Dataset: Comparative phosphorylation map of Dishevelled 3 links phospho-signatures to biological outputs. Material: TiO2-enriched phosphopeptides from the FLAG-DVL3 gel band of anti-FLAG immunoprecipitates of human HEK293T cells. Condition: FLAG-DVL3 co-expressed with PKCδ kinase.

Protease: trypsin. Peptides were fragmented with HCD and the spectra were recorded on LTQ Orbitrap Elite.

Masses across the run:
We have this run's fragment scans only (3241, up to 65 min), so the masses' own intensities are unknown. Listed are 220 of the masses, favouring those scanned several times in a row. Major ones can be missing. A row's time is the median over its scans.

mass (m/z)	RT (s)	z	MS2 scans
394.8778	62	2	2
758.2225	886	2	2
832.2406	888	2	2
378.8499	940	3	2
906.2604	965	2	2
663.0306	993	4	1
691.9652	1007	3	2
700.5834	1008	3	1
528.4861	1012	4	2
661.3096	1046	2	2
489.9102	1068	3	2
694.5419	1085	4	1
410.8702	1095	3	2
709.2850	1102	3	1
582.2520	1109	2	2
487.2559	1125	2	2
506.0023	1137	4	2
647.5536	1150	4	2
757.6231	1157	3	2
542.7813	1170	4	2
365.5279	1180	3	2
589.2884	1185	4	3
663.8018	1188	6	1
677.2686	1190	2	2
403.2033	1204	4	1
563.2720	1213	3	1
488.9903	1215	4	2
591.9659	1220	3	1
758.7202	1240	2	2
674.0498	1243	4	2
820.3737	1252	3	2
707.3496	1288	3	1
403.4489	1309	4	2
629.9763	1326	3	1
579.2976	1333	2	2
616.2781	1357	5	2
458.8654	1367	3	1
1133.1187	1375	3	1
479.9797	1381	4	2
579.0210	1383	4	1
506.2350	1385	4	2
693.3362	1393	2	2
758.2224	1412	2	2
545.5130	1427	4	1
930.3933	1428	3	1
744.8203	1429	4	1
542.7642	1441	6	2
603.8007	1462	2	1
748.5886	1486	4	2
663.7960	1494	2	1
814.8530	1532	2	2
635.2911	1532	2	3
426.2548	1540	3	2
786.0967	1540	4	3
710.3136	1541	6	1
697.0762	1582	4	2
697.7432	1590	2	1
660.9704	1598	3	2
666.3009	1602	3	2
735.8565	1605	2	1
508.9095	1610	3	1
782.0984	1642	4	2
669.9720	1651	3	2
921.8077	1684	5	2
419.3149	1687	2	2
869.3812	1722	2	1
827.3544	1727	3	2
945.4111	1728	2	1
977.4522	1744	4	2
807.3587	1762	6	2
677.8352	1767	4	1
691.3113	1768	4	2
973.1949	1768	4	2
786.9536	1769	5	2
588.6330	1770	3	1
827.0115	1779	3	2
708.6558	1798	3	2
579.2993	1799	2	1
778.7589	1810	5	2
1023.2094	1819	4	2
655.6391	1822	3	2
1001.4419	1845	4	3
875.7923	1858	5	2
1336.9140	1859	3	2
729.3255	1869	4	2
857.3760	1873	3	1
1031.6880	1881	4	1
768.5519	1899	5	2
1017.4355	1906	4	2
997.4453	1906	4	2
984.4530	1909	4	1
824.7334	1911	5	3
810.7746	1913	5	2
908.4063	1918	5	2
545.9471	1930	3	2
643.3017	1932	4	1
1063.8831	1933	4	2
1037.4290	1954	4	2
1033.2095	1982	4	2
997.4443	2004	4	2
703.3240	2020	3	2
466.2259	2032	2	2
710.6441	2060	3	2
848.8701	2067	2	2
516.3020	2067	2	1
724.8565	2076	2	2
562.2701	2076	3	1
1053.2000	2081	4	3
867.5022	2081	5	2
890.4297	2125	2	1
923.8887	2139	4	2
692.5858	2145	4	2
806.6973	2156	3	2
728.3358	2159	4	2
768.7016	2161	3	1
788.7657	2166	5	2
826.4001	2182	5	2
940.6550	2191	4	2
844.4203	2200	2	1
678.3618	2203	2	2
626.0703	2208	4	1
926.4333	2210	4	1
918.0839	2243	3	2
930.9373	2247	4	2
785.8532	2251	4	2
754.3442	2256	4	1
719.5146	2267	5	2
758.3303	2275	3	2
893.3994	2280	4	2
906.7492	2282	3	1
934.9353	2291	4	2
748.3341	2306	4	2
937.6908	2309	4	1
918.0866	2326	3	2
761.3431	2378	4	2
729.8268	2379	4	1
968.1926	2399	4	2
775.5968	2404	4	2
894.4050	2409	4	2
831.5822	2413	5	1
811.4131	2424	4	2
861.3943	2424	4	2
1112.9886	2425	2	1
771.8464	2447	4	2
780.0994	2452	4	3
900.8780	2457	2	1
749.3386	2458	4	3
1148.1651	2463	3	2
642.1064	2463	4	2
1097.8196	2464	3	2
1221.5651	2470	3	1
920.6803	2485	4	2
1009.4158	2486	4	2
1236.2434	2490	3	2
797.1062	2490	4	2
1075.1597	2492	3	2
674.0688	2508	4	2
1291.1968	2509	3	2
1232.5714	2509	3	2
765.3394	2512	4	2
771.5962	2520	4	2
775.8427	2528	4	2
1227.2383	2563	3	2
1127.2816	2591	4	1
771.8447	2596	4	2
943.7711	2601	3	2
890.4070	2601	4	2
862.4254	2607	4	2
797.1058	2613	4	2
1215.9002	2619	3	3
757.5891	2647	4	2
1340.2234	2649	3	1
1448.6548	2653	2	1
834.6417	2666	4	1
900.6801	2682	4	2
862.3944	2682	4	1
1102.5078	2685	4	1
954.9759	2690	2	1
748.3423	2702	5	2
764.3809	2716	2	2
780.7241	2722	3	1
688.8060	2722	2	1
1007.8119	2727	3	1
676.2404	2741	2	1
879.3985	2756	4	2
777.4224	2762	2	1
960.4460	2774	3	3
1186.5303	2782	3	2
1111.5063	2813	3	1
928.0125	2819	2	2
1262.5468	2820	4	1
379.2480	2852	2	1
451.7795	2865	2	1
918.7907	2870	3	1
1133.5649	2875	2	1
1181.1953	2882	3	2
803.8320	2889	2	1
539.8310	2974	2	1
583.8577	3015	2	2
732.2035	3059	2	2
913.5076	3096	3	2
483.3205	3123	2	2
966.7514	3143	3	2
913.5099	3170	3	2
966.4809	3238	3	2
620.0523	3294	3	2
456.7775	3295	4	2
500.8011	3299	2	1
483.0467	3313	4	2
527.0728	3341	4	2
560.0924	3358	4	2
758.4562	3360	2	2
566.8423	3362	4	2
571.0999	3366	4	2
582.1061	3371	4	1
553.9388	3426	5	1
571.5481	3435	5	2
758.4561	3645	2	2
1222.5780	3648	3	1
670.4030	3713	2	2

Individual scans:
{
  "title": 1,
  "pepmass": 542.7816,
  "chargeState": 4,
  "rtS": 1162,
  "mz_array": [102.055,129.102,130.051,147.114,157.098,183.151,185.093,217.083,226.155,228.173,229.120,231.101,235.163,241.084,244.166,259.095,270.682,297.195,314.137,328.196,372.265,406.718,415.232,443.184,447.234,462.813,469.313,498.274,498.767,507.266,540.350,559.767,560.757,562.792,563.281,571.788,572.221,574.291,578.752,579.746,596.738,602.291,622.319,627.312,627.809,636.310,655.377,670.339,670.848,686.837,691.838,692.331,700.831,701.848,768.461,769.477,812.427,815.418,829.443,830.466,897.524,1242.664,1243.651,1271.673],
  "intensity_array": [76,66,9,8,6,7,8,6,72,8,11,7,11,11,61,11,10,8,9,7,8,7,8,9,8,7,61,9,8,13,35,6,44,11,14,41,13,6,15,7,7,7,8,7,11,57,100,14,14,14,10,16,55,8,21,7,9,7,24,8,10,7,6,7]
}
Marked peaks: 102.055: immonium E, 129.102: y1-H2O, 147.114: y1, 157.098: internal-PS-CO, 185.093: internal-PS, 217.083: internal-SE, 226.155: y2-H2O, 228.173: b2, 229.120: internal-ID, 235.163: y4++, 241.084: internal-EE-H2O, 244.166: y2, 259.095: internal-EE, 270.682: y5++, 297.195: internal-APK, 314.137: internal-EPS, 328.196: y6++, 372.265: y3, 406.718: b7-NH3++, 415.232: b7++, 447.234: y12+++, 469.313: y4, 507.266: b9++, 540.350: y5, 562.792: b10-H2O++, 563.281: b10-NH3++, 571.788: b10++, 572.221: internal-PSEEE, 627.312: b11-H2O++, 627.809: b11-H2O++ isotope, 636.310: b11++, 655.377: y6, 670.339: y12++, 691.838: b12-H2O++, 692.331: b12-NH3++, 700.831: b12++, 768.461: y7, 812.427: b7-NH3, 829.443: b7
Suggested sequence: KVTKNEEPSEEEIDAPKPK
Probability: 99%
From: Nucleolar RNA helicase 2 (DDX21, Q9NR30)

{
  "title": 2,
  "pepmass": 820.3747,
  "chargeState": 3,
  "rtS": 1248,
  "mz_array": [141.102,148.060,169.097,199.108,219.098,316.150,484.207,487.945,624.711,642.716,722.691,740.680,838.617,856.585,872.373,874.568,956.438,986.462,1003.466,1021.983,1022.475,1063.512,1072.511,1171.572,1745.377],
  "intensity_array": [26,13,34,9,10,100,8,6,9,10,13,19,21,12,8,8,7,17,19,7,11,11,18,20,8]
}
Marked peaks: 141.102: internal-PA-CO, 148.060: y1, 169.097: internal-PA, 199.108: b2-NH3, 219.098: y2, 316.150: y3, 484.207: internal-PEQE, 986.462: b19++, 1003.466: b10, 1171.572: b12
Suggested sequence: SKEGKEAGSEPAPEQESTEATPAE
Probability: 90%
From: Pre-mRNA 3'-end-processing factor FIP1 (FIP1L1, Q6UN15)

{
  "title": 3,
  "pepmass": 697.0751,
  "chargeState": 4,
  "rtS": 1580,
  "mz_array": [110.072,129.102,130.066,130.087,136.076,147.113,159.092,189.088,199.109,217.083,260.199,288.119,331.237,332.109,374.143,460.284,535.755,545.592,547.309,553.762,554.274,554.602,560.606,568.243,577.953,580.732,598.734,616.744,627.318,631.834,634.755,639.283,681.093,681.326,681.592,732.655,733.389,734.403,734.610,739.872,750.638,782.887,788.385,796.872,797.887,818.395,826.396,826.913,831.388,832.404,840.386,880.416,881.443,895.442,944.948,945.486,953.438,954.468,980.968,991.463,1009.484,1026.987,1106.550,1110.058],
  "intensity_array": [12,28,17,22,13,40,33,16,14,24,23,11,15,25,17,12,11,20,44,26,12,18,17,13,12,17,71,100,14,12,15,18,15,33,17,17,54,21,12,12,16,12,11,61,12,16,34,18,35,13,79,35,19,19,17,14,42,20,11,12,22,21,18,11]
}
Marked peaks: 110.072: immonium H, 129.102: y1-H2O, 130.087: y1-NH3, 147.113: y1, 159.092: immonium W, 189.088: a2, 217.083: b2, 260.199: y2, 288.119: internal-SEA, 331.237: y3, 332.109: b3, 460.284: y4, 547.309: y5, 553.762: y9++, 560.606: b16+++, 568.243: b5, 639.283: b6, 733.389: y6, 796.872: b15++, 831.388: b16-H2O++, 840.386: b16++, 880.416: y7, 895.442: y16++, 953.438: b18++, 991.463: y8-H2O, 1009.484: y8
Suggested sequence: TDDVHAKDNTRPGANSPEM(+15.99)WSEAIK
Probability: 99%
From: ATP-dependent RNA helicase DDX1 (DDX1, Q92499)

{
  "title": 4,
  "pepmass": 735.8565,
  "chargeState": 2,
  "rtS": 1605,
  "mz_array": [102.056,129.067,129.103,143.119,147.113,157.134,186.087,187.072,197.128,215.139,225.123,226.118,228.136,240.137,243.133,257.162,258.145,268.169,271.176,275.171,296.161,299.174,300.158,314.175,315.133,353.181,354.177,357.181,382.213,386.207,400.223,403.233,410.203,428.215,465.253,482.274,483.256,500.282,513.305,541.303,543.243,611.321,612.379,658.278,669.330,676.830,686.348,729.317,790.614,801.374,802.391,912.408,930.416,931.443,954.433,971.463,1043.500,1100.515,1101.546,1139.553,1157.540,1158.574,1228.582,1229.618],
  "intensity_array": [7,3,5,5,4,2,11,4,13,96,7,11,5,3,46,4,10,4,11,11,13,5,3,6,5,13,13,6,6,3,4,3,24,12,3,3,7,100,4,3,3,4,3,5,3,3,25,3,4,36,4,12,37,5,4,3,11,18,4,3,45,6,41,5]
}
Marked peaks: 102.056: a1, 129.067: internal-AG, 129.103: y1-H2O, 147.113: y1, 186.087: internal-AGG, 187.072: internal-GE, 215.139: a2, 225.123: b2-H2O, 226.118: internal-PQ, 228.136: internal-GGL, 243.133: b2, 257.162: y2-H2O, 258.145: y2-NH3, 275.171: y2, 296.161: b3-H2O, 299.174: internal-LAGG, 300.158: internal-GLE, 314.175: b3, 353.181: b4-H2O, 354.177: internal-PQQ, 386.207: y3-NH3, 403.233: y3, 410.203: b5-H2O, 428.215: b5, 482.274: y4-H2O, 483.256: y4-NH3, 500.282: y4, 513.305: a6, 541.303: b6, 611.321: y5-H2O, 669.330: y6-NH3, 686.348: y6, 801.374: y7, 912.408: y8-H2O, 930.416: y8, 1043.500: y9, 1100.515: y10, 1139.553: y11-H2O, 1157.540: y11, 1228.582: y12
Suggested sequence: ELAGGLEDGEPQQK
Probability: 99%
From: Zinc phosphodiesterase ELAC protein 2 (ELAC2, Q9BQ52)

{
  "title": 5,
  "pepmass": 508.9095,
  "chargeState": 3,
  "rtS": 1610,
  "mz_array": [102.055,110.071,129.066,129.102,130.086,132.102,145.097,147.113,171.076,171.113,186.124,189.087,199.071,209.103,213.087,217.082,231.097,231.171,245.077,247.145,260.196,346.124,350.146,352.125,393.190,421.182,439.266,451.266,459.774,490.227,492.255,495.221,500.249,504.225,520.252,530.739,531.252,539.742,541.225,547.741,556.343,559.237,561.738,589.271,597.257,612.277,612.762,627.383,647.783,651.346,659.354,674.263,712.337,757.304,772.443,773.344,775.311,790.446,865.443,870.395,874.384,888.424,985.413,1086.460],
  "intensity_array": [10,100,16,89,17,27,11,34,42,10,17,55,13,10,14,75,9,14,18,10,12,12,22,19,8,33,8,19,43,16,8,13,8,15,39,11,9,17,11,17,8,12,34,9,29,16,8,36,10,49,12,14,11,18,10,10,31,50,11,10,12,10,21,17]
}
Marked peaks: 102.055: immonium E, 110.071: immonium H, 132.102: y1, 189.087: a2, 199.071: b2-H2O, 217.082: b2, 231.171: y2, 346.124: b3, 350.146: internal-PDH, 421.182: internal-PDHA, 439.266: y4, 520.252: internal-PDHAV, 647.783: b12++, 651.346: y6, 712.337: y13++, 757.304: b7-H2O, 775.311: b7, 865.443: y8, 874.384: b8, 1086.460: b10
Suggested sequence: TDEEGKDVPDHAVL
Probability: 99%
From: Heterogeneous nuclear ribonucleoprotein U-like protein 1 (HNRNPUL1, Q9BUJ2)

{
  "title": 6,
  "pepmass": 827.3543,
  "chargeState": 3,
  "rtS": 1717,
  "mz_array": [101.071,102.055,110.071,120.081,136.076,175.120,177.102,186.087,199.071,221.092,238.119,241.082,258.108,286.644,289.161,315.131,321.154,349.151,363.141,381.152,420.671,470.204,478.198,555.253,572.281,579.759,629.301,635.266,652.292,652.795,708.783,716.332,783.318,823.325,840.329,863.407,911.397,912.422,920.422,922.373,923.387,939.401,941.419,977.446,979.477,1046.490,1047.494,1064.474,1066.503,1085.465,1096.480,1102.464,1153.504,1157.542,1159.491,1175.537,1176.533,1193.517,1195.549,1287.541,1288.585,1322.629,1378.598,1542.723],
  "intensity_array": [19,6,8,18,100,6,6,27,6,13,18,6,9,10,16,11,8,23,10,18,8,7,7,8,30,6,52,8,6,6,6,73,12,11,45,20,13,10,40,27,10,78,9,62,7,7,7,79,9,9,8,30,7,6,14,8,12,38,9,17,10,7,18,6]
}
Marked peaks: 101.071: a1, 102.055: immonium E, 110.071: immonium H, 120.081: immonium F, 136.076: immonium Y, 175.120: y1, 186.087: internal-GQ, 221.092: internal-YG, 238.119: y4++, 258.108: internal-QE, 286.644: y5++, 289.161: y2, 315.131: internal-GQE, 349.151: internal-YGQ, 363.141: b3-H2O, 381.152: b3, 420.671: b8++, 470.204: b9++, 478.198: b4, 555.253: y5-NH3, 572.281: y5, 629.301: y6, 635.266: b12-H2O++, 652.292: y13-H2O++, 652.795: y13-H2O++ isotope, 716.332: y7, 783.318: b7, 840.329: b8, 863.407: y8, 920.422: y9, 922.373: b9-NH3, 939.401: b9, 977.446: y10, 1064.474: y11, 1102.464: b10, 1159.491: b11, 1193.517: y12, 1287.541: b12, 1378.598: y14
Suggested sequence: QDHPSSMGVYGQESGGFSGPGENR
Probability: 98%
From: RNA-binding protein EWS (EWSR1, Q01844)

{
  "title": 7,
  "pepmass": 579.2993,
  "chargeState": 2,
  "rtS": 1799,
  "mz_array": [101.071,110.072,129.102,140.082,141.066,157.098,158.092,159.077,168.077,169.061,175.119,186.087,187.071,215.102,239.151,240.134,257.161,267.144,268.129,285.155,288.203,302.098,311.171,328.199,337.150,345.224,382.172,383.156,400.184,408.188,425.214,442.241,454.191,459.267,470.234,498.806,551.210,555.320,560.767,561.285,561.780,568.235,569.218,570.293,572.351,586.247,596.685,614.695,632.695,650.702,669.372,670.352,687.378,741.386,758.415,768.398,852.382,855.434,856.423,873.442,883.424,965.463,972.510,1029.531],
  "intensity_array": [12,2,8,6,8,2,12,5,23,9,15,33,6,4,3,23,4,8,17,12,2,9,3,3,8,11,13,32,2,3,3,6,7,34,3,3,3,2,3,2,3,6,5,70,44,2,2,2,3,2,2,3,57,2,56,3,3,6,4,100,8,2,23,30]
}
Marked peaks: 101.071: a1, 129.102: internal-GV-CO, 157.098: internal-GV, 158.092: a2, 159.077: internal-DA-CO, 168.077: b2-H2O, 169.061: b2-NH3, 175.119: y1, 186.087: b2, 187.071: internal-DA, 215.102: internal-VD, 257.161: a3, 267.144: b3-H2O, 268.129: b3-NH3, 285.155: b3, 288.203: y2, 302.098: internal-DAD, 328.199: y3-NH3, 345.224: y3, 382.172: b4-H2O, 383.156: b4-NH3, 400.184: b4, 442.241: y4-NH3, 454.191: b5-NH3, 459.267: y4, 555.320: y5-NH3, 568.235: b6-H2O, 569.218: b6-NH3, 570.293: prec-H2O++, 572.351: y5, 586.247: b6, 669.372: y6-H2O, 670.352: y6-NH3, 687.378: y6, 741.386: y7-NH3, 758.415: y7, 852.382: b9-H2O, 855.434: y8-H2O, 856.423: y8-NH3, 873.442: y8, 965.463: b10-H2O, 972.510: y9, 1029.531: y10
Suggested sequence: QGVDADINGLR
Probability: 99%
From: Keratin, type I cytoskeletal 9 (KRT9, P35527) (or a close relative), a common contaminant

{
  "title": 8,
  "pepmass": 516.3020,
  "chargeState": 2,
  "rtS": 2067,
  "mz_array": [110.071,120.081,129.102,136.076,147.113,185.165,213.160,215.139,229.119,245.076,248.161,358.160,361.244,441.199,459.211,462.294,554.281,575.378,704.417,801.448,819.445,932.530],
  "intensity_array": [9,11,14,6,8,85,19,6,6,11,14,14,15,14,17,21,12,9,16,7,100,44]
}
Marked peaks: 129.102: y1-H2O, 147.113: y1, 185.165: a2, 213.160: b2, 215.139: internal-LT, 229.119: internal-LD, 245.076: internal-DE, 248.161: y2, 358.160: internal-LDE, 361.244: y3, 459.211: internal-DELT, 462.294: y4, 575.378: y5, 704.417: y6, 819.445: y7, 932.530: y8
Suggested sequence: VLDELTLTK
Probability: 99%
From: Keratin, type I cytoskeletal 10 (KRT10, P13645) (or a close relative), a common contaminant

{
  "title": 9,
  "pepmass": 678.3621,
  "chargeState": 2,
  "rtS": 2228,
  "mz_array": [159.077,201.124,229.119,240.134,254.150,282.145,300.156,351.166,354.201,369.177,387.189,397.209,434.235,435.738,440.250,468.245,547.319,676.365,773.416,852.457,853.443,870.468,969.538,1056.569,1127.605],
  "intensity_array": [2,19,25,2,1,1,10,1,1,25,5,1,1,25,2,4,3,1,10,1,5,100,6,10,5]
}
Marked peaks: 159.077: internal-AS, 201.124: a2, 229.119: b2, 282.145: b3-H2O, 300.156: b3, 369.177: b4-H2O, 387.189: b4, 434.235: y4, 435.738: y8++, 468.245: b5-H2O, 547.319: y5, 676.365: y6, 773.416: y7, 852.457: y8-H2O, 853.443: y8-NH3, 870.468: y8, 969.538: y9, 1056.569: y10, 1127.605: y11
Suggested sequence: DLASVPPELTASR
Probability: 99%
From: Segment polarity protein dishevelled homolog DVL-3 (DVL3, Q92997)

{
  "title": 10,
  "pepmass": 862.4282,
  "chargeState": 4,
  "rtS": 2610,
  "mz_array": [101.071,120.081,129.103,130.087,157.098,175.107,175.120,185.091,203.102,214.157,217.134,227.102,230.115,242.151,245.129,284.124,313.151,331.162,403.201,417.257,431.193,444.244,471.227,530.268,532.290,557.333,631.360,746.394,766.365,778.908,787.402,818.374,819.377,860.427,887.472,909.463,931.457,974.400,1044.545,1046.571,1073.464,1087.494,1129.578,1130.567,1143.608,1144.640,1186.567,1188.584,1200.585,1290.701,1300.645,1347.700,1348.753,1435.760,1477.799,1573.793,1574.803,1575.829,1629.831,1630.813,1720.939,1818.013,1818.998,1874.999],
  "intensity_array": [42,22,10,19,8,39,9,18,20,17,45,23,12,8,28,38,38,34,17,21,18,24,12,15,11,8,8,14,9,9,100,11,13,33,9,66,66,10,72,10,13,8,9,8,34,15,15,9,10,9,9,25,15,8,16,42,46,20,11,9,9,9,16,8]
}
Marked peaks: 101.071: immonium Q, 120.081: immonium F, 175.107: a2, 175.120: y1, 185.091: b2-H2O, 203.102: b2, 214.157: internal-QL-CO, 217.134: internal-PF-CO, 227.102: internal-PE, 230.115: internal-TQ, 242.151: internal-QL, 245.129: internal-PF, 284.124: internal-PEG, 313.151: b3-H2O, 331.162: b3, 417.257: y3, 431.193: internal-FPEG, 444.244: b4, 471.227: internal-PFPE, 532.290: y4, 557.333: b5, 631.360: y5, 787.402: y14++, 860.427: y7, 909.463: y16++, 931.457: y8, 1044.545: y9, 1143.608: y10, 1290.701: y11, 1347.700: y12, 1573.793: y14, 1574.803: y14 isotope
Suggested sequence: TTQLIEM(+15.99)LHADM(+15.99)NVPFPEGFVIANDVDNKR
Probability: 90%
From: RNA cytosine C(5)-methyltransferase NSUN2 (NSUN2, Q08J23)

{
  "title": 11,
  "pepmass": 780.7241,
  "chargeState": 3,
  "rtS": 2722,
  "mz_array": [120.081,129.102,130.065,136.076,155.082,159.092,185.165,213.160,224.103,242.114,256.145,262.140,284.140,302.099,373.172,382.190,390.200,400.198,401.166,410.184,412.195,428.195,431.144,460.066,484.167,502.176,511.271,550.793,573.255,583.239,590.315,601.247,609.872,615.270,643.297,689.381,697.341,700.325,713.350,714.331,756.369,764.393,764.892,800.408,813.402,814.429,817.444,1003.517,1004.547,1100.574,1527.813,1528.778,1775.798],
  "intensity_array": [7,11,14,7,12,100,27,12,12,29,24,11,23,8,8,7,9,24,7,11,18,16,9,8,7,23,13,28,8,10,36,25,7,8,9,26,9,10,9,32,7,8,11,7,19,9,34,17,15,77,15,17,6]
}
Marked peaks: 129.102: y1-H2O, 155.082: internal-PG, 159.092: immonium W, 185.165: a2, 213.160: b2, 224.103: internal-PGS-H2O, 242.114: internal-PGS, 256.145: internal-WP-CO, 262.140: y2, 284.140: internal-WP, 302.099: internal-N(+0.98)GE, 373.172: y3-NH3, 390.200: y3, 401.166: internal-VN(+0.98)GE, 412.195: internal-PWQ, 428.195: internal-PGSW, 431.144: internal-N(+0.98)GEE, 511.271: internal-PWQV, 550.793: y9++, 590.315: y5, 643.297: b6, 689.381: y6, 714.331: b7, 764.393: y13++, 764.892: y13++ isotope, 800.408: y7-NH3, 813.402: b8, 817.444: y7, 1003.517: y8, 1100.574: y9
Suggested sequence: IVN(+0.98)GEEAVPGSWPWQVSLQDK
Probability: 90%
From: Chymotrypsinogen A (P00766, Bos taurus), a common contaminant

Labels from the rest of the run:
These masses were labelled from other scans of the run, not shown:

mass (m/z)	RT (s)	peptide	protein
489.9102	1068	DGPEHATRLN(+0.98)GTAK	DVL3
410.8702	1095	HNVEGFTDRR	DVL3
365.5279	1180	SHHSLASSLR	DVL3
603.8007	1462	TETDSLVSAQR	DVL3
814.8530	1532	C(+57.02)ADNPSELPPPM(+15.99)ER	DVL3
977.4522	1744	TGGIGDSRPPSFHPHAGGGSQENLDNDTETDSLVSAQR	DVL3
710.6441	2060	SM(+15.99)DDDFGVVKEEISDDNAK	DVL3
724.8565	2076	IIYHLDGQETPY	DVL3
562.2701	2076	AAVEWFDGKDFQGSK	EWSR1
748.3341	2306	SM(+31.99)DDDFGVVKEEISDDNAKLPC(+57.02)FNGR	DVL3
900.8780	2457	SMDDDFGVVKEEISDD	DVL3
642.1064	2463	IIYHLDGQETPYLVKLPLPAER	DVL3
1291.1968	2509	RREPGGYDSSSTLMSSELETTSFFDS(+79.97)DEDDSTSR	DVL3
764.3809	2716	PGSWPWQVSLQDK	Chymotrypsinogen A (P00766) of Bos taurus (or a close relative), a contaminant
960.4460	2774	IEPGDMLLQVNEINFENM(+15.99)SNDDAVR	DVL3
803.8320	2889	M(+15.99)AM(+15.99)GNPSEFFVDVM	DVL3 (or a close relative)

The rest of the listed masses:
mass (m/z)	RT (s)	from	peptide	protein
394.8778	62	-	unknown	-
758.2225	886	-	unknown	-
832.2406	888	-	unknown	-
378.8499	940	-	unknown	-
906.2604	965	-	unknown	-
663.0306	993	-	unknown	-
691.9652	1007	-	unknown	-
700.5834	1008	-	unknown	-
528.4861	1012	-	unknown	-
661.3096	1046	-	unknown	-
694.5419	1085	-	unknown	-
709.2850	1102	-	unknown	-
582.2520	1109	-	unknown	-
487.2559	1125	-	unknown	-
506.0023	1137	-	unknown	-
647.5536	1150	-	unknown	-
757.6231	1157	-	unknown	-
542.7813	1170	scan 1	KVTKNEEPSEEEIDAPKPK	DDX21
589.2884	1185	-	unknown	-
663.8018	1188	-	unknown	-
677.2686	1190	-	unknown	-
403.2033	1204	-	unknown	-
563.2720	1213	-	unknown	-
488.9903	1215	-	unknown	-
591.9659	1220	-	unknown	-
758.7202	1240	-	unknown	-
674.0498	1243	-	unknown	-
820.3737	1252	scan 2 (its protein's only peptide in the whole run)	SKEGKEAGSEPAPEQESTEATPAE	FIP1L1 (rests on one peptide)
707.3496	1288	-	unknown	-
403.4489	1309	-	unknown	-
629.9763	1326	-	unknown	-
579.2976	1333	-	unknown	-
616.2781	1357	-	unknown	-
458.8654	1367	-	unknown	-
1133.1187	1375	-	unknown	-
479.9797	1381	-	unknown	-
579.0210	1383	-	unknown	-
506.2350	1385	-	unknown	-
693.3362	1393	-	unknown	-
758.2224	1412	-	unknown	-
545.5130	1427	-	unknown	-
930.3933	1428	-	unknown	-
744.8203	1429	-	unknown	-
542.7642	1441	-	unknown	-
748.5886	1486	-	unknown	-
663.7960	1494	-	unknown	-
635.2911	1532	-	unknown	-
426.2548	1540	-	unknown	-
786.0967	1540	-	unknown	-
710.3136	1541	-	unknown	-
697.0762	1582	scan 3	TDDVHAKDNTRPGANSPEM(+15.99)WSEAIK	DDX1
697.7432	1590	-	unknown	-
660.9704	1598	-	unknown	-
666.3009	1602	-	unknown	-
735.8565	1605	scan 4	ELAGGLEDGEPQQK	ELAC2
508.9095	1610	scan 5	TDEEGKDVPDHAVL	HNRNPUL1
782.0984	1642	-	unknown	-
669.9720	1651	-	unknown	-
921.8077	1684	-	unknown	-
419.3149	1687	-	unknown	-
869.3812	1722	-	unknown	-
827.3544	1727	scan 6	QDHPSSMGVYGQESGGFSGPGENR	EWSR1
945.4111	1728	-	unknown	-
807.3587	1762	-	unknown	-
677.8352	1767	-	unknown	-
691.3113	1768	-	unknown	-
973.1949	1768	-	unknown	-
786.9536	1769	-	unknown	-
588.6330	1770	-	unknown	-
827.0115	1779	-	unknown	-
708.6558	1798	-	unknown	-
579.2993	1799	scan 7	QGVDADINGLR	KRT9 (or a close relative), a contaminant
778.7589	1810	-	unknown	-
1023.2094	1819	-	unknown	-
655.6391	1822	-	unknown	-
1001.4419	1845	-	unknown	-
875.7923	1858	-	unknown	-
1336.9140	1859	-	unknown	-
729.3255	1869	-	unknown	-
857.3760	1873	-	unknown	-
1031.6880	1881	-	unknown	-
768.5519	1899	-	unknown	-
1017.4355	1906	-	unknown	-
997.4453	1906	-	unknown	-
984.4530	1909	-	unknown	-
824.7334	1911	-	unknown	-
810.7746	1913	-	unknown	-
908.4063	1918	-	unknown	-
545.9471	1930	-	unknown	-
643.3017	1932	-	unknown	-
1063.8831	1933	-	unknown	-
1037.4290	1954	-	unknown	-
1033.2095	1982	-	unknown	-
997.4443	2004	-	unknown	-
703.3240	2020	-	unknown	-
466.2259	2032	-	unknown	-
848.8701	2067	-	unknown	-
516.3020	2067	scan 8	VLDELTLTK	KRT10 (or a close relative), a contaminant
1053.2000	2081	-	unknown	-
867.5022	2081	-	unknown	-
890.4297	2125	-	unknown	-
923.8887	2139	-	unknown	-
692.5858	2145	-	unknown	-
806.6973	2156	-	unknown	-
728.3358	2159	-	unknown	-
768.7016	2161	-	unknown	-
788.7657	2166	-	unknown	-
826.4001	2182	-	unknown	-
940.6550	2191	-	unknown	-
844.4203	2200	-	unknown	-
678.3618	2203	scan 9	DLASVPPELTASR	DVL3
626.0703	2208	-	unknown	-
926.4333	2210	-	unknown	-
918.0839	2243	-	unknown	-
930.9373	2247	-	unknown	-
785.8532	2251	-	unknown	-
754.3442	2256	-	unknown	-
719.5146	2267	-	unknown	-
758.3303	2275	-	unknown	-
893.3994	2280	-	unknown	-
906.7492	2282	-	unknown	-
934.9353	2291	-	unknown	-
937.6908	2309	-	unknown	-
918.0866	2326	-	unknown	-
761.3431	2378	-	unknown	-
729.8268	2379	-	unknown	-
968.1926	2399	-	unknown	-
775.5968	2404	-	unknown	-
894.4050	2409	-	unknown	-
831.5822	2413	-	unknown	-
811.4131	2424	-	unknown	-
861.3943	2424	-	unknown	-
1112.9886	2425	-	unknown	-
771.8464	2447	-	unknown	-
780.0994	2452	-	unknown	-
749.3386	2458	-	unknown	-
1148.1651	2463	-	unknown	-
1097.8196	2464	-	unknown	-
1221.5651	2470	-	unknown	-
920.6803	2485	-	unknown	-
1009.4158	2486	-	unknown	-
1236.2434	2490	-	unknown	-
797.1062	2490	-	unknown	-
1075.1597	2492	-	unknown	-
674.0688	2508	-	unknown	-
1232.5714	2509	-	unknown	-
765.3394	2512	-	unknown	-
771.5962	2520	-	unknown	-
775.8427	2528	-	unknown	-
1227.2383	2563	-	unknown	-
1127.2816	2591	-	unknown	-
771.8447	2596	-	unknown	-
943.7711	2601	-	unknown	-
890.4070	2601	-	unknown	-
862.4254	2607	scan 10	TTQLIEM(+15.99)LHADM(+15.99)NVPFPEGFVIANDVDNKR	NSUN2
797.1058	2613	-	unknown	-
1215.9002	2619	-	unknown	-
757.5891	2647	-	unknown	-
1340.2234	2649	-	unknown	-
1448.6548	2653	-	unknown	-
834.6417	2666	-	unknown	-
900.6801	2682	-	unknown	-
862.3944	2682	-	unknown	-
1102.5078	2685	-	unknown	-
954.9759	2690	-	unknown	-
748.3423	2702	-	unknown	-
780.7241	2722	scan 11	IVN(+0.98)GEEAVPGSWPWQVSLQDK	Chymotrypsinogen A (P00766) of Bos taurus, a contaminant
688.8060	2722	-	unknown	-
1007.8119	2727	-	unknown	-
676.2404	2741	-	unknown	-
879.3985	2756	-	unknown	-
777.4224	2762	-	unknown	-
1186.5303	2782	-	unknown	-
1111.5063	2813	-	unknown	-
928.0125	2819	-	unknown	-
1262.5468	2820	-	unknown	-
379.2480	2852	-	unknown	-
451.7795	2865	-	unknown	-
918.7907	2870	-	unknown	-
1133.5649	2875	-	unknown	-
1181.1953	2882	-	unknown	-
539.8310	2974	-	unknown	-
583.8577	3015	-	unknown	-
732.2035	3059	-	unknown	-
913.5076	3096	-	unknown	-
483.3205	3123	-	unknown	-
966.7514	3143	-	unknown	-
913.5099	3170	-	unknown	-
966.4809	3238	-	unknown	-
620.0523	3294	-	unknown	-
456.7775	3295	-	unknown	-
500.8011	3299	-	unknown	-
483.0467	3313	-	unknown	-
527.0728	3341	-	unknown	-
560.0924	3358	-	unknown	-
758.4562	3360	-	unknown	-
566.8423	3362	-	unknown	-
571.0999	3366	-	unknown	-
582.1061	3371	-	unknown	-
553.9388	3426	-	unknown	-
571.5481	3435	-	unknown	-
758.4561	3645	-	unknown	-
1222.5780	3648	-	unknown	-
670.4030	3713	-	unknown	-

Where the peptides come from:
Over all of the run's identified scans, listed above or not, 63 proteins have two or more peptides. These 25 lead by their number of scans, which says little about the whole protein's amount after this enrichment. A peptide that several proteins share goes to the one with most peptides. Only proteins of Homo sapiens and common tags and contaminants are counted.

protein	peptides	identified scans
Segment polarity protein dishevelled homolog DVL-3 (DVL3, Q92997)	73	169
Heat shock protein HSP 90-beta (HSP90AB1, P08238)	30	33
Keratin, type II cytoskeletal 1 (KRT1, P04264), a common contaminant	26	26
Keratin, type I cytoskeletal 9 (KRT9, P35527), a common contaminant	22	24
Keratin, type I cytoskeletal 10 (KRT10, P13645), a common contaminant	20	21
Heterogeneous nuclear ribonucleoprotein U-like protein 1 (HNRNPUL1, Q9BUJ2)	16	20
Segment polarity protein dishevelled homolog DVL-2 (DVL2, O14641)	9	12
Nucleolar RNA helicase 2 (DDX21, Q9NR30)	8	12
X-ray repair cross-complementing protein 5 (XRCC5, P13010)	9	11
Chymotrypsinogen A (P00766, Bos taurus), a common contaminant	9	11
Heat shock protein HSP 90-alpha (HSP90AA1, P07900)	8	9
DNA replication licensing factor MCM5 (MCM5, P33992)	8	8
RNA-binding protein EWS (EWSR1, Q01844)	5	8
Keratin, type II cytoskeletal 5 (KRT5, P13647), a common contaminant	7	7
Keratin, type II cytoskeletal 2 epidermal (KRT2, P35908), a common contaminant	7	7
N-alpha-acetyltransferase 15, NatA auxiliary subunit (NAA15, Q9BXJ9)	6	7
Endoplasmin (HSP90B1, P14625)	6	7
RNA cytosine C(5)-methyltransferase NSUN2 (NSUN2, Q08J23)	6	7
Dixin (DIXDC1, Q155Q3)	6	7
Nucleolin (NCL, P19338)	6	6
Interleukin enhancer-binding factor 3 (ILF3, Q12906)	5	5
FACT complex subunit SSRP1 (SSRP1, Q08945)	3	5
DnaJ homolog subfamily C member 10 (DNAJC10, Q8IXB1)	4	4
Zinc phosphodiesterase ELAC protein 2 (ELAC2, Q9BQ52)	4	4
General transcription and DNA repair factor IIH helicase/translocase subunit XPB (ERCC3, P19447)	4	4